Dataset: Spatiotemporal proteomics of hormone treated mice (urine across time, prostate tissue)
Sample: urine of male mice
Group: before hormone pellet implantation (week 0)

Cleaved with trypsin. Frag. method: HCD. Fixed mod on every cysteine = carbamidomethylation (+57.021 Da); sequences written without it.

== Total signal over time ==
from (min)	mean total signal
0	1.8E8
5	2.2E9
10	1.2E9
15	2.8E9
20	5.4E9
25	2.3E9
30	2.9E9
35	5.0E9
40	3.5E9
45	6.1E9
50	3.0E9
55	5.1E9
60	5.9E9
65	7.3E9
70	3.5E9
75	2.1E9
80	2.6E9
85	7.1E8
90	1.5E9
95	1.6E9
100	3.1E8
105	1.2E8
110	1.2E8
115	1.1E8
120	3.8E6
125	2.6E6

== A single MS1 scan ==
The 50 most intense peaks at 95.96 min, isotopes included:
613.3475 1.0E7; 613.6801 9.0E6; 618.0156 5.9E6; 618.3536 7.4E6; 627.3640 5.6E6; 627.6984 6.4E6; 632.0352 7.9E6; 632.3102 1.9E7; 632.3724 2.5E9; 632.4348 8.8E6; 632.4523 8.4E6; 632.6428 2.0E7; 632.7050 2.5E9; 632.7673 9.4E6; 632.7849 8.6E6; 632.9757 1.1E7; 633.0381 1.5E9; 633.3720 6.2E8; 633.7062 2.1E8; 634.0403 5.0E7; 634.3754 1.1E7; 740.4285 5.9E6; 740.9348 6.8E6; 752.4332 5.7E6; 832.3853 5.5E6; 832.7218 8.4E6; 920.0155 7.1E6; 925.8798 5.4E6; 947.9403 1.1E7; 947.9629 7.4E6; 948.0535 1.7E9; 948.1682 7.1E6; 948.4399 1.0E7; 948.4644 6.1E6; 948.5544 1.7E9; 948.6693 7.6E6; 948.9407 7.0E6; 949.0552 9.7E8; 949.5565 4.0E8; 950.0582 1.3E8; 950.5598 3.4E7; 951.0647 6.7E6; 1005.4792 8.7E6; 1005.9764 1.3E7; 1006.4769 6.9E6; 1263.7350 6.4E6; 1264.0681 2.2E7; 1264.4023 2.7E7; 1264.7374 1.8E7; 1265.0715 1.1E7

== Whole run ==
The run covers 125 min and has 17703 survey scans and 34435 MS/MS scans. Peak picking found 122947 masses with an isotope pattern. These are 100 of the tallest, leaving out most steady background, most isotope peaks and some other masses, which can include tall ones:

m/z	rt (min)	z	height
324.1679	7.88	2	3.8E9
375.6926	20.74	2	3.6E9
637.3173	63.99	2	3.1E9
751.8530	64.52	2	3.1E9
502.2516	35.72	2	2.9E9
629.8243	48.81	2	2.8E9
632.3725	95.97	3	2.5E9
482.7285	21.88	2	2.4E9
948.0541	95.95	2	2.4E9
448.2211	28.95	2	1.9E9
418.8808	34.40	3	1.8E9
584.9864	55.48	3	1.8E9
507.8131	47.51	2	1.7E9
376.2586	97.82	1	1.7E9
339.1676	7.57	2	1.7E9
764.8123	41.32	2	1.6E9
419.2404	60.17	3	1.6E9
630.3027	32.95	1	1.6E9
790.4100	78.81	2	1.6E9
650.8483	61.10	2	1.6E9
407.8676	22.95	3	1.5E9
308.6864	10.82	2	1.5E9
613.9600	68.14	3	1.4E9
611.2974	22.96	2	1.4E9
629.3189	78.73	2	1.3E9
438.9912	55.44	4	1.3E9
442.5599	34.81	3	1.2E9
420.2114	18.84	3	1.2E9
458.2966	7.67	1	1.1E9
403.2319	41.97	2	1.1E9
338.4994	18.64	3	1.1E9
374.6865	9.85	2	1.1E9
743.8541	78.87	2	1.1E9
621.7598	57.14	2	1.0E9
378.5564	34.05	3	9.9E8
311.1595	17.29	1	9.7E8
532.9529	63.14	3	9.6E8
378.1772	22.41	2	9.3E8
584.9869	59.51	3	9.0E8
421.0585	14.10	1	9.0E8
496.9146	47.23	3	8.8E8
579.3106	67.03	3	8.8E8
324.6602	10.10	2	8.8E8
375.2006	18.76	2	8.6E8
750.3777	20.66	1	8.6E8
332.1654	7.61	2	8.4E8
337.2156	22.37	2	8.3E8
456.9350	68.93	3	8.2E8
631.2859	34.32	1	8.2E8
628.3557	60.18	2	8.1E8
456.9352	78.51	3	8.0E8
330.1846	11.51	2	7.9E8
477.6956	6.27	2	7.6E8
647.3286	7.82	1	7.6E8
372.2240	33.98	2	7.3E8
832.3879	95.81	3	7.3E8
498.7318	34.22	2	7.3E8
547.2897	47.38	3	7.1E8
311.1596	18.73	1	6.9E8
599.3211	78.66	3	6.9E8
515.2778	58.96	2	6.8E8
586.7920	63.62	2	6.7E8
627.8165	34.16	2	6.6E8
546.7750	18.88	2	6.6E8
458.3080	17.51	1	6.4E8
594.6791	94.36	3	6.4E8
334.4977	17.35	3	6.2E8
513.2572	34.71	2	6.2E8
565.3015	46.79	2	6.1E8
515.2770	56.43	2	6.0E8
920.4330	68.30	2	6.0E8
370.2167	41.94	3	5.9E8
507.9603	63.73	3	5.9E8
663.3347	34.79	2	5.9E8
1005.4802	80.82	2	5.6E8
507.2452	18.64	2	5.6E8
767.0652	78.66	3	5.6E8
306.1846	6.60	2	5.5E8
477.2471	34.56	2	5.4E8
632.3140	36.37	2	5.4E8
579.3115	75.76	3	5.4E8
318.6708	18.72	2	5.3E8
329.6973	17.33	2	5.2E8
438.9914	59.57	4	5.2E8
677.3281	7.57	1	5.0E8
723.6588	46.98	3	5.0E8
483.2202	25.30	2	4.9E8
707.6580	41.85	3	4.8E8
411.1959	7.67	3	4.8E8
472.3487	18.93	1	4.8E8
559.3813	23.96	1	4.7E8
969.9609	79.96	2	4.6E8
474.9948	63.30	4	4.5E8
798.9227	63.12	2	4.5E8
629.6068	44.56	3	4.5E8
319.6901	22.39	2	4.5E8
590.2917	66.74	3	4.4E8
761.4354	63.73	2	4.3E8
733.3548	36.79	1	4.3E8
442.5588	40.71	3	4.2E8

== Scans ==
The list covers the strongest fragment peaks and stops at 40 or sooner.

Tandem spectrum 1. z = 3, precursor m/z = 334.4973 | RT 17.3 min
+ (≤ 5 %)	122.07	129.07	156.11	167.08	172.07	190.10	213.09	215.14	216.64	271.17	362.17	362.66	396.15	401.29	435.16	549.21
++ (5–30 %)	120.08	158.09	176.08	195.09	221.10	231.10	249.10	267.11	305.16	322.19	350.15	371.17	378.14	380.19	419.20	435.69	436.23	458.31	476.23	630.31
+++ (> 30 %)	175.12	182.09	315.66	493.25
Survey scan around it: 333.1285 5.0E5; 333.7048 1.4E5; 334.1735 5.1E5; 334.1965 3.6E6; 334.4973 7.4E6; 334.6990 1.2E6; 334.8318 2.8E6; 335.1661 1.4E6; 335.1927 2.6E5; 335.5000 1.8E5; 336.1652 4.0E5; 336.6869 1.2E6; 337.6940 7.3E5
Rank 1: IEEHGNFR
Confidence: 99%
Explained peaks:
* 493.25 = y4+
* 315.66 = y5++
* 175.12 = y1+
* 630.31 = y5+
* 120.08 = imm. F
* 158.09 = y1-NH3+
* 267.11 = int(EH)
* 249.10 = int(EH-H2O)
* 378.14 = int(EEH-H2O)
* 322.19 = y2+
* 305.16 = y2-NH3+
* 435.69 = y7-H2O++
* 476.23 = y4-NH3+
* 371.17 = y6-H2O++
* 436.23 = y3+
* 419.20 = y3-NH3+
* 195.09 = int(HG)
* 172.07 = int(GN)
* 215.14 = a2+
* 396.15 = int(EEH)

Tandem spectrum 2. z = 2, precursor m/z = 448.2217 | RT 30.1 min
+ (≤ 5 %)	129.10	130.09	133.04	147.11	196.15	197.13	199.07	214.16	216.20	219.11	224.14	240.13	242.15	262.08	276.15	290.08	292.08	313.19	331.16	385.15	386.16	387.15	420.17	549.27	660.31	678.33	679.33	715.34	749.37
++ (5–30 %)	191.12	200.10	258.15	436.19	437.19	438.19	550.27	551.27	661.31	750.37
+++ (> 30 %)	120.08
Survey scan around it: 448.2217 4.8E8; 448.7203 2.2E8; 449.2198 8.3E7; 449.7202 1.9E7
Rank 1: FAQLCEK
Confidence: 99%
Explained peaks:
* 120.08 = imm. F
* 191.12 = a2+
* 436.19 = y3+
* 200.10 = int(AQ)
* 258.15 = y2-H2O+
* 129.10 = y1-H2O+
* 276.15 = y2+
* 219.11 = b2+
* 147.11 = y1+
* 133.04 = imm. C(cam)
* 549.27 = y4+
* 130.09 = y1-NH3+
* 290.08 = int(CE)
* 214.16 = int(QL-CO)
* 262.08 = int(CE-CO)
* 313.19 = int(AQL)
* 242.15 = int(QL)

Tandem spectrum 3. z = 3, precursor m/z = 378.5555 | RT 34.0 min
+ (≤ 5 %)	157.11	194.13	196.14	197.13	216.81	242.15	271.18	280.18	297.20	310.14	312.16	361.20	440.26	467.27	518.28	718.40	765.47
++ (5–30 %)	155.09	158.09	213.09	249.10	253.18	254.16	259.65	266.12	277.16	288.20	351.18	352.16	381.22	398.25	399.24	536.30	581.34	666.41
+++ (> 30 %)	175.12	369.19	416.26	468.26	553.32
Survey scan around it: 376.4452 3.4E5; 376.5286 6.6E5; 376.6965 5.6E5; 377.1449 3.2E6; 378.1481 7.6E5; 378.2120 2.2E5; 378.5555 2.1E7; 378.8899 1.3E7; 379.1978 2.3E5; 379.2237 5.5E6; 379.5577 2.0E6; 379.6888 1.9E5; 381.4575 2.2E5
Rank 1: RPDVLHQLR
Confidence: 99%
Explained peaks:
* 369.19 = b3+
* 468.26 = b4+
* 553.32 = y4+
* 416.26 = y3+
* 175.12 = y1+
* 581.34 = b5+
* 277.16 = y4++
* 288.20 = y2+
* 158.09 = y1-NH3+
* 399.24 = y3-NH3+
* 266.12 = int(HQ)
* 352.16 = b3-NH3+
* 398.25 = y3-H2O+
* 666.41 = y5+
* 213.09 = int(PD)
* 536.30 = y4-NH3+
* 254.16 = b2+
* 351.18 = b3-H2O+
* 157.11 = y1-H2O+
* 271.18 = y2-NH3+
* 312.16 = int(PDV)
* 765.47 = y6+
* 718.40 = b6+
* 440.26 = a4+
* 242.15 = int(QL)

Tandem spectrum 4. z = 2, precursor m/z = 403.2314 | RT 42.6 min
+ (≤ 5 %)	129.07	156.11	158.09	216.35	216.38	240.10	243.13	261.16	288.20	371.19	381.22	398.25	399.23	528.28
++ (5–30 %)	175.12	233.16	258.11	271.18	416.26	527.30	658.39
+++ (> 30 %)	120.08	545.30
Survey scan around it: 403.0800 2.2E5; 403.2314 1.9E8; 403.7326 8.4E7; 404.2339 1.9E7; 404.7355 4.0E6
Rank 1: LFQGVNK
Confidence: 60%
Explained peaks:
* 120.08 = imm. F
* 545.30 = b5+
* 233.16 = a2+
* 527.30 = b5-H2O+
* 399.23 = y4-H2O+
* 528.28 = b5-NH3+
* 261.16 = b2+

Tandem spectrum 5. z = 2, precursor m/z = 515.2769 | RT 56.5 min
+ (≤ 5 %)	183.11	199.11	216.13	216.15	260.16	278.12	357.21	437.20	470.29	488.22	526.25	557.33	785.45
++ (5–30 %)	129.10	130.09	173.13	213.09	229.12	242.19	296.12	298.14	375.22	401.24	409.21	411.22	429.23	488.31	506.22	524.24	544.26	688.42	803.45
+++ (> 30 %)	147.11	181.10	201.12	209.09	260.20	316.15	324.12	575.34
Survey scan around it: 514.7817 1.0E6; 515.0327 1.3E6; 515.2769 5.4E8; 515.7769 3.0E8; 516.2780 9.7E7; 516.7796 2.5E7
Rank 1: EPDLSLDIK
Confidence: 99%
Explained peaks:
* 209.09 = b2-H2O+
* 260.20 = y2+
* 575.34 = y5+
* 316.15 = int(DLS)
* 201.12 = int(LS)
* 147.11 = y1+
* 324.12 = b3-H2O+
* 129.10 = y1-H2O+
* 130.09 = y1-NH3+
* 375.22 = y3+
* 803.45 = y7+
* 229.12 = int(DL)
* 488.31 = y4+
* 298.14 = int(DLS-H2O)
* 688.42 = y6+
* 173.13 = int(LS-CO)
* 429.23 = int(DLSL)
* 524.24 = b5-H2O+
* 242.19 = y2-H2O+
* 213.09 = int(PD)
* 199.11 = a2+
* 437.20 = b4-H2O+
* 183.11 = int(LS-H2O)
* 357.21 = y3-H2O+
* 557.33 = y5-H2O+
* 785.45 = y7-H2O+

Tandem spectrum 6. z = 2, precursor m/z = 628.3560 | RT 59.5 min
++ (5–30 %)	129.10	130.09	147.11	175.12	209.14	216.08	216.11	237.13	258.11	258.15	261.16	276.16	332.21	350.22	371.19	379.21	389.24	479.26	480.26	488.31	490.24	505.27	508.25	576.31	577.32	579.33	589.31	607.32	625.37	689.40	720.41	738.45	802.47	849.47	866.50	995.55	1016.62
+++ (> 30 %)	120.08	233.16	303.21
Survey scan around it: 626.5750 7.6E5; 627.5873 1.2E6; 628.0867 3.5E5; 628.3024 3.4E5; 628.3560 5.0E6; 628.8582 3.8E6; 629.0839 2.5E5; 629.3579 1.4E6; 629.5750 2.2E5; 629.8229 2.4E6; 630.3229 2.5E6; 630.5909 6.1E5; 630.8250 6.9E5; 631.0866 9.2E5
Rank 1: FLEQIHVLEK
Confidence: 99%
Explained peaks:
* 120.08 = imm. F
* 233.16 = a2+
* 261.16 = b2+
* 625.37 = y5+
* 508.25 = int(EQIH)
* 995.55 = y8+
* 237.13 = int(HV)
* 350.22 = int(IHV)
* 147.11 = y1+
* 389.24 = y3+
* 129.10 = y1-H2O+
* 130.09 = y1-NH3+
* 738.45 = y6+
* 488.31 = y4+
* 258.15 = y2-H2O+
* 276.16 = y2+
* 849.47 = b7-H2O+
* 209.14 = int(HV-CO)
* 379.21 = int(QIH)
* 258.11 = int(EQ)
* 479.26 = int(HVLE)
* 371.19 = int(LEQ)
* 866.50 = y7+

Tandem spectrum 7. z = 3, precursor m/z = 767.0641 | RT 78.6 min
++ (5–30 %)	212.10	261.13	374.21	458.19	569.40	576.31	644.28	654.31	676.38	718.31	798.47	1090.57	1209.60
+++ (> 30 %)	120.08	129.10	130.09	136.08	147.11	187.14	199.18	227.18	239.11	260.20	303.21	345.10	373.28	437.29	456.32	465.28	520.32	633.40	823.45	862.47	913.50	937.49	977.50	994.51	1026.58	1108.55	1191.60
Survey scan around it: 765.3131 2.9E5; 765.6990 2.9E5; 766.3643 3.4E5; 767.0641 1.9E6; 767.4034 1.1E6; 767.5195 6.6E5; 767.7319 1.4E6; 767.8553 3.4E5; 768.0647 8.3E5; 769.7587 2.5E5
Rank 1: IITHPNFNGNTLDNDIM(ox)LIK
Confidence: 99%
Explained peaks:
* 199.18 = a2+
* 977.50 = y8+
* 913.50 = y8-CH4SO+
* 120.08 = imm. F
* 147.11 = y1+
* 465.28 = b4+
* 994.51 = b9+
* 1108.55 = b10+
* 130.09 = y1-NH3+
* 239.11 = int(TH)
* 456.32 = y4-CH4SO+
* 129.10 = y1-H2O+
* 520.32 = y4+
* 227.18 = b2+
* 823.45 = b7+
* 1191.60 = b11-H2O+
* 862.47 = y7+
* 260.20 = y2+
* 937.49 = b8+
* 437.29 = a4+
* 633.40 = y5+
* 1026.58 = y9-CH4SO+
* 373.28 = y3+
* 345.10 = int(DND)
* 187.14 = y3++
* 212.10 = int(PN)
* 261.13 = int(IM(ox))
* 798.47 = y7-CH4SO+
* 458.19 = int(LDND)
* 569.40 = y5-CH4SO+
* 1090.57 = y9+
* 644.28 = int(PNFNGN)
* 676.38 = b6+
* 374.21 = int(IM(ox)L)
* 1209.60 = b11+

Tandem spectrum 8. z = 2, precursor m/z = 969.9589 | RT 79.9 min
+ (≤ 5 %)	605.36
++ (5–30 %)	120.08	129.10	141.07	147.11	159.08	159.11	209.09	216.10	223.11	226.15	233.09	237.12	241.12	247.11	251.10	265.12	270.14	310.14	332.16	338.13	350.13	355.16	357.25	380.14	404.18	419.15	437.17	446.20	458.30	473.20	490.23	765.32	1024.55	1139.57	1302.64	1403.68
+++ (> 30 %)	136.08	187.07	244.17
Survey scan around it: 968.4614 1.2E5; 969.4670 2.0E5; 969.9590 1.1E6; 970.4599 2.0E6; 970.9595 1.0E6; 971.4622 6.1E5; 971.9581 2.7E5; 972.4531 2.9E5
Rank 1: GEYSVTYDGFNTFTIPK
Confidence: 99%
Explained peaks:
* 136.08 = imm. Y
* 244.17 = y2+
* 187.07 = b2+
* 419.15 = b4-H2O+
* 350.13 = b3+
* 251.10 = int(YS)
* 233.09 = int(YS-H2O)
* 159.08 = a2+
* 226.15 = y2-H2O+
* 147.11 = y1+
* 129.10 = y1-H2O+
* 437.17 = b4+
* 237.12 = int(TY-CO)
* 357.25 = y3+
* 1403.68 = y12+
* 458.30 = y4+
* 223.11 = int(YS-CO)
* 1139.57 = y10+
* 120.08 = imm. F
* 216.10 = int(NT)
* 1024.55 = y9+
* 380.14 = int(EYS)
* 1302.64 = y11+
* 247.11 = int(TY-H2O)
* 265.12 = int(TY)
* 605.36 = y5+

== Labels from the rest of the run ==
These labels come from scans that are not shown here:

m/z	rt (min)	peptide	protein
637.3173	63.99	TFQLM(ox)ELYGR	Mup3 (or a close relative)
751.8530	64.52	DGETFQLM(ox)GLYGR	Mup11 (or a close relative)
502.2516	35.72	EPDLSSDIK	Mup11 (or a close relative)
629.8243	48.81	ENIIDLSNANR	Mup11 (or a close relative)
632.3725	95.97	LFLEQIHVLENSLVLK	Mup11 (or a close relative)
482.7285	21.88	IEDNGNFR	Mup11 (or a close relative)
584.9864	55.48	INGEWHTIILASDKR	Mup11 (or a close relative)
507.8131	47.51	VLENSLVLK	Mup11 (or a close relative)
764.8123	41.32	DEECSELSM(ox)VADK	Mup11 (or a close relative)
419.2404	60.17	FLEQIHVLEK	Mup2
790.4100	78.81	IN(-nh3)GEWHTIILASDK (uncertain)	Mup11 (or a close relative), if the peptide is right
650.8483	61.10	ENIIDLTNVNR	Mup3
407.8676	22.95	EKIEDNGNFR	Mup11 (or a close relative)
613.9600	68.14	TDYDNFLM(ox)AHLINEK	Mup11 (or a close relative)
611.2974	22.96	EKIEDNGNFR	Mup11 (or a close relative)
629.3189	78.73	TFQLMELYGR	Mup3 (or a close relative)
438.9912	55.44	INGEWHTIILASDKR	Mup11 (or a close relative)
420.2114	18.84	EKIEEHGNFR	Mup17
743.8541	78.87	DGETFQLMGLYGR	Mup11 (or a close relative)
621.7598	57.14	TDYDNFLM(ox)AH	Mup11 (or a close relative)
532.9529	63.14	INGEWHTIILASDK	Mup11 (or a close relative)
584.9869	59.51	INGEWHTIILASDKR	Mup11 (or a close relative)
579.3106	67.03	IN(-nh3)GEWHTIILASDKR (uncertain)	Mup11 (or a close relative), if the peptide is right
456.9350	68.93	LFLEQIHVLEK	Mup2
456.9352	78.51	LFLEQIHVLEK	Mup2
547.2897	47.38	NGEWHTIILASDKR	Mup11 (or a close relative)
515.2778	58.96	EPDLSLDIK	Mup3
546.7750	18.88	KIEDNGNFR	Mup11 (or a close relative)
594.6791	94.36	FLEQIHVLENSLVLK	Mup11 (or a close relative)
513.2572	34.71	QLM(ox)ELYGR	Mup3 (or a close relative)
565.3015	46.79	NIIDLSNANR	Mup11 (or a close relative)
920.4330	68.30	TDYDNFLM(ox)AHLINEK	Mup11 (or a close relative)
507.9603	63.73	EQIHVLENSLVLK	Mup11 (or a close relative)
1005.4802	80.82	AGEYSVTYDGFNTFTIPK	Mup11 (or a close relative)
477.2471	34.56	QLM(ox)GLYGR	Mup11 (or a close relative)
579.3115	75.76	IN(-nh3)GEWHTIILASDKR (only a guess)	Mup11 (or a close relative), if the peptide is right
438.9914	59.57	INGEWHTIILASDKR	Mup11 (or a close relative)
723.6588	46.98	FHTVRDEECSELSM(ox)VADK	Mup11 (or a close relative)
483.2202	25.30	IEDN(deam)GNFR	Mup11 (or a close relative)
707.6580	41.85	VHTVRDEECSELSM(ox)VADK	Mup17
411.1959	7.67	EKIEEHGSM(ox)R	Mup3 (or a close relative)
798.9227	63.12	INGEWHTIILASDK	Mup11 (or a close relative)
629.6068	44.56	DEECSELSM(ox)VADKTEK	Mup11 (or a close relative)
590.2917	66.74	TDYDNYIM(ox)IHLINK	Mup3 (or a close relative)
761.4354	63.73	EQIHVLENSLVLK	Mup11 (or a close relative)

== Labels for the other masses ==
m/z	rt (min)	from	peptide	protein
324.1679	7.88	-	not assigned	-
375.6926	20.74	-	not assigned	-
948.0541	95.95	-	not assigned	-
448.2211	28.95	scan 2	FAQLCEK	Mup1
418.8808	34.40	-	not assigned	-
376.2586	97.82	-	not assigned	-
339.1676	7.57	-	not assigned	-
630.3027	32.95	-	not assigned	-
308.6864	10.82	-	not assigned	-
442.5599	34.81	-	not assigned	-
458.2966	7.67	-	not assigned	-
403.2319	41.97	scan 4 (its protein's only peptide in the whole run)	LFQGVNK (uncertain)	Gigyf2, if the peptide is right (rests on one peptide)
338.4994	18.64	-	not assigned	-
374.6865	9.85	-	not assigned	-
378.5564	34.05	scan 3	RPDVLHQLR	Cfd
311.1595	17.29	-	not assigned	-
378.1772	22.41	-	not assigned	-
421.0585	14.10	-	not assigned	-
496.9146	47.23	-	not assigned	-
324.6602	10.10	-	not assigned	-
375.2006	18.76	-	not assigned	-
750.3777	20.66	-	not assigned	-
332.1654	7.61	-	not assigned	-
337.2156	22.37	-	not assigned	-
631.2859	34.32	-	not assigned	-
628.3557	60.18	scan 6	FLEQIHVLEK	Mup2
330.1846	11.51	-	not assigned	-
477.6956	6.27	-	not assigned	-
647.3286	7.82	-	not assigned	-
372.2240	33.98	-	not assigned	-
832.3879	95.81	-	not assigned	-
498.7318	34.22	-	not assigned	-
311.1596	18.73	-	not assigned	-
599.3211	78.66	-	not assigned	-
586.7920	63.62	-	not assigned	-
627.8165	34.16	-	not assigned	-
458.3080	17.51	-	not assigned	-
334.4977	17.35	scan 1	IEEHGNFR	Mup17
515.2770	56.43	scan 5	EPDLSLDIK	Mup3
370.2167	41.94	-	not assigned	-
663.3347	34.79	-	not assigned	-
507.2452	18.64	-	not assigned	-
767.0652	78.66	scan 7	IITHPNFNGNTLDNDIM(ox)LIK	Trypsin (P00761) of Sus scrofa, a contaminant
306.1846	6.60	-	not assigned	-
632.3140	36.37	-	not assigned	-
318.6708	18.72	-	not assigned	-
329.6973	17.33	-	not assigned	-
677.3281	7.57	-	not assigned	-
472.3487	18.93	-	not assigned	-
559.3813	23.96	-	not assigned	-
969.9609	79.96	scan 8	GEYSVTYDGFNTFTIPK	Mup11 (or a close relative)
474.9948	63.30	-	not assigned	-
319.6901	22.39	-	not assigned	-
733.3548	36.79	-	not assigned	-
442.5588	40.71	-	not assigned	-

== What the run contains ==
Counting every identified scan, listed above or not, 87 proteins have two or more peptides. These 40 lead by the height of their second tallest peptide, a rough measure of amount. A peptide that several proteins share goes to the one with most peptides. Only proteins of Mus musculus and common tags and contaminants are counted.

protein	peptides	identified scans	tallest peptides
Major urinary protein 11 (Mup11, P04938) (or a close relative)	112	1868	3.1E9 2.9E9 2.8E9
Major urinary protein 3 (Mup3, P04939)	50	539	3.1E9 1.6E9 6.8E8
Major urinary protein 2 (Mup2, P11589)	5	80	1.6E9 8.2E8 4.2E8
Major urinary protein 17 (Mup17, B5X0G2)	13	69	1.2E9 6.2E8 4.8E8
Trypsin (P00761, Sus scrofa), a common contaminant	12	31	5.6E8 3.8E8 7.7E7
Complement factor D (Cfd, P03953)	17	66	9.9E8 2.9E8 1.9E8
Major urinary protein 21 (Mup21, Q80YX8)	17	92	3.3E8 1.9E8 7.9E7
Kallikrein-1 (Klk1, P15947)	22	49	2.4E8 1.8E8 1.4E8
Uromodulin (Umod, Q91X17)	38	66	3.4E8 8.2E7 8.0E7
Major urinary protein 20 (Mup20, Q5FW60)	21	59	1.2E8 7.4E7 3.8E7
Meprin A subunit alpha (Mep1a, P28825)	33	41	1.1E8 6.4E7 4.8E7
Pro-epidermal growth factor (Egf, P01132)	56	73	5.1E7 4.6E7 4.6E7
Albumin (Alb, P07724)	53	82	4.8E7 4.5E7 4.1E7
Keratin, type I cytoskeletal 10 (KRT10, P13645, Homo sapiens), a common contaminant	25	32	5.2E7 3.9E7 2.6E7
Prosaposin (Psap, Q61207)	19	26	9.6E7 3.2E7 2.7E7
Napsin-A (Napsa, O09043)	10	11	2.9E7 2.7E7 1.5E7
Keratin, type II cytoskeletal 1 (KRT1, P04264, Homo sapiens), a common contaminant	24	30	3.7E7 2.4E7 2.3E7
Deoxyribonuclease-1 (Dnase1, P49183)	4	5	3.7E7 2.2E7 1.7E7
Keratin, type I cytoskeletal 19 (Krt19, P19001) (or a close relative)	4	4	1.8E7 1.7E7 5.4E6
Protein AMBP (Ambp, Q07456)	11	13	2.3E7 1.3E7 1.0E7
Kidney androgen-regulated protein (Kap, P61110)	6	9	1.7E8 1.3E7 4.2E6
Prostaglandin-H2 D-isomerase (Ptgds, O09114)	5	5	2.6E7 1.3E7 1.2E7
Leucine-rich HEV glycoprotein (Lrg1, Q91XL1)	6	7	1.8E7 1.2E7 7.3E6
Keratin, type I cytoskeletal 9 (KRT9, P35527, Homo sapiens), a common contaminant	16	18	1.0E7 1.0E7 1.0E7
Lymphocyte antigen 6D (Ly6d, P35459)	4	6	5.3E7 9.6E6 6.4E6
Keratin, type II cytoskeletal 2 epidermal (KRT2, P35908, Homo sapiens), a common contaminant	22	24	9.7E6 9.2E6 8.5E6
Pancreatic alpha-amylase 2a5 (Amy2a5, P00688)	24	28	1.1E7 9.1E6 6.7E6
Osteopontin (Spp1, P10923)	8	9	3.5E7 9.1E6 4.5E6
Clusterin (Clu, Q06890)	11	12	3.5E7 9.0E6 8.2E6
Keratin, type II cytoskeletal 8 (Krt8, P11679) (or a close relative)	3	6	8.1E6 7.9E6 3.0E6
Odorant-binding protein 1a (Obp1a, Q9D3H2)	3	4	7.7E6 5.0E6 4.9E6
Cathepsin E (Ctse, P70269)	6	7	9.6E6 4.9E6 4.4E6
Collagen alpha-1(I) chain (Col1a1, P11087)	4	4	1.7E7 4.8E6 1.4E6
Superoxide dismutase [Cu-Zn] (Sod1, P08228)	4	4	5.1E6 4.7E6 1.2E6
Prolactin-inducible protein homolog (Pip, P02816)	5	8	1.3E7 4.6E6 2.5E6
Prothrombin (F2, P19221)	6	8	4.7E6 4.3E6 4.1E6
ABPBG20 (Scgb2b20, J3QK77)	3	3	9.4E6 4.3E6 0
Prostasin (Prss8, Q9ESD1)	5	5	6.5E6 4.0E6 3.5E6
Progranulin (Grn, P28798)	5	6	7.6E6 3.4E6 2.0E6
ABPA20 (Scgb1b20, E9PWZ2)	3	4	4.5E6 3.4E6 1.1E6

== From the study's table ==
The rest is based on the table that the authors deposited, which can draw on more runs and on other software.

## Mouse urine proteins after two weeks of hormone pellet treatment versus before treatment

Male mice received a subcutaneous steroid hormone pellet that in this model causes prostate enlargement and urinary outflow obstruction. Urine from the same animals was compared before implantation and two weeks later. Urine from untreated mice was not analysed, so changes from ageing or surgery are not excluded.

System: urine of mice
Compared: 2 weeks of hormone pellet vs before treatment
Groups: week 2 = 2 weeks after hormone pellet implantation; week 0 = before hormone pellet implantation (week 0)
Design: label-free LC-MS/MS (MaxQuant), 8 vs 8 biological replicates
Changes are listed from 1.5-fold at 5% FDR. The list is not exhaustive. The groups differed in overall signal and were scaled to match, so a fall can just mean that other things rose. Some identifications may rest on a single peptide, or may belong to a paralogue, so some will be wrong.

Of 159 proteins compared, 22 were higher and 16 lower in “week 2” than in “week 0”.

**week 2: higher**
Haptoglobin (Hp): 38×, 6/6 agree; Ceruloplasmin (Cp): 10×, 4/4 agree; NPC intracellular cholesterol transporter 2 (Npc2): 8.2×, 3/3 agree; Pregnancy zone protein (Pzp): 7.1×, 8/8 agree; Beta-glucuronidase (Gusb): 7.1×, 3/3 agree; Secretoglobin family 2B member 20 (Scgb2b20): 5.8×, 7/8 agree; Histone H2B type 1-P (Hist1h2bp): 5.2×, 8/8 agree; Major urinary protein 4 (Mup4): 4.7×, 7/8 agree; Cathepsin B (Ctsb): 4.7×, 4/4 agree; Cathepsin Z (Ctsz): 4.6×, 6/7 agree; Extracellular superoxide dismutase [Cu-Zn] (Sod3): 3.6×, 8/8 agree; SH3 domain-binding glutamic acid-rich-like protein 3 (Sh3bgrl3): 3.6×, 5/5 agree; Odorant-binding protein 1a (Obp1a): 3×, 7/8 agree; Serotransferrin (Tf): 3×, 7/8 agree; Hemopexin (Hpx): 2.7×, 7/7 agree; N-acetylgalactosamine-6-sulfatase (Galns): 2.3×, 8/8 agree; Basement membrane-specific heparan sulfate proteoglycan core protein (Hspg2): 2.2×, 5/5 agree; Superoxide dismutase [Cu-Zn] (Sod1): 2.1×, 6/8 agree; Angiotensin-converting enzyme (Ace): 2.1×, 8/8 agree; Odorant-binding protein 2a (Obp2a): 2.1×, 7/8 agree; Trefoil factor 2 (Tff2): 2×, 7/8 agree; N-acetylgalactosaminyltransferase 7 (Galnt7): 1.9×, 7/8 agree.

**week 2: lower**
Lymphocyte antigen 6C1 (Ly6c1): 42×, 6/6 agree; Lymphocyte antigen 6A-2/6E-1 (Ly6a): 16×, 8/8 agree; Kidney androgen-regulated protein (Kap): 8.6×, 5/5 agree; Lymphocyte antigen 86 (Ly86): 6.3×, 4/4 agree; Fibronectin (Fn1): 6.3×, 7/7 agree; Methanethiol oxidase (Selenbp1): 4.4×, 3/3 agree; Lymphocyte antigen 6D (Ly6d): 3.8×, 8/8 agree; Major urinary protein 3 (Mup3): 2.8×, 8/8 agree; Kallikrein-1 (Klk1): 2.7×, 8/8 agree; Deoxyribonuclease-1 (Dnase1): 2.5×, 8/8 agree; Major urinary protein 20 (Mup20): 2.4×, 7/8 agree; CD59A glycoprotein (Cd59a): 2.3×, 7/8 agree; Uromodulin (Umod): 2×, 8/8 agree; WAP four-disulfide core domain protein 2 (Wfdc2): 2×, 8/8 agree; Napsin-A (Napsa): 1.8×, 7/8 agree; Major urinary protein 6 (Mup6): 1.6×, 8/8 agree.

Acute-phase and iron-binding plasma proteins such as haptoglobin, ceruloplasmin, hemopexin and serotransferrin rise, together with lysosomal enzymes such as cathepsins B and Z and beta-glucuronidase. Several major urinary proteins fall, although Mup4 rises. Early inflammation from pellet implantation may contribute at this time point.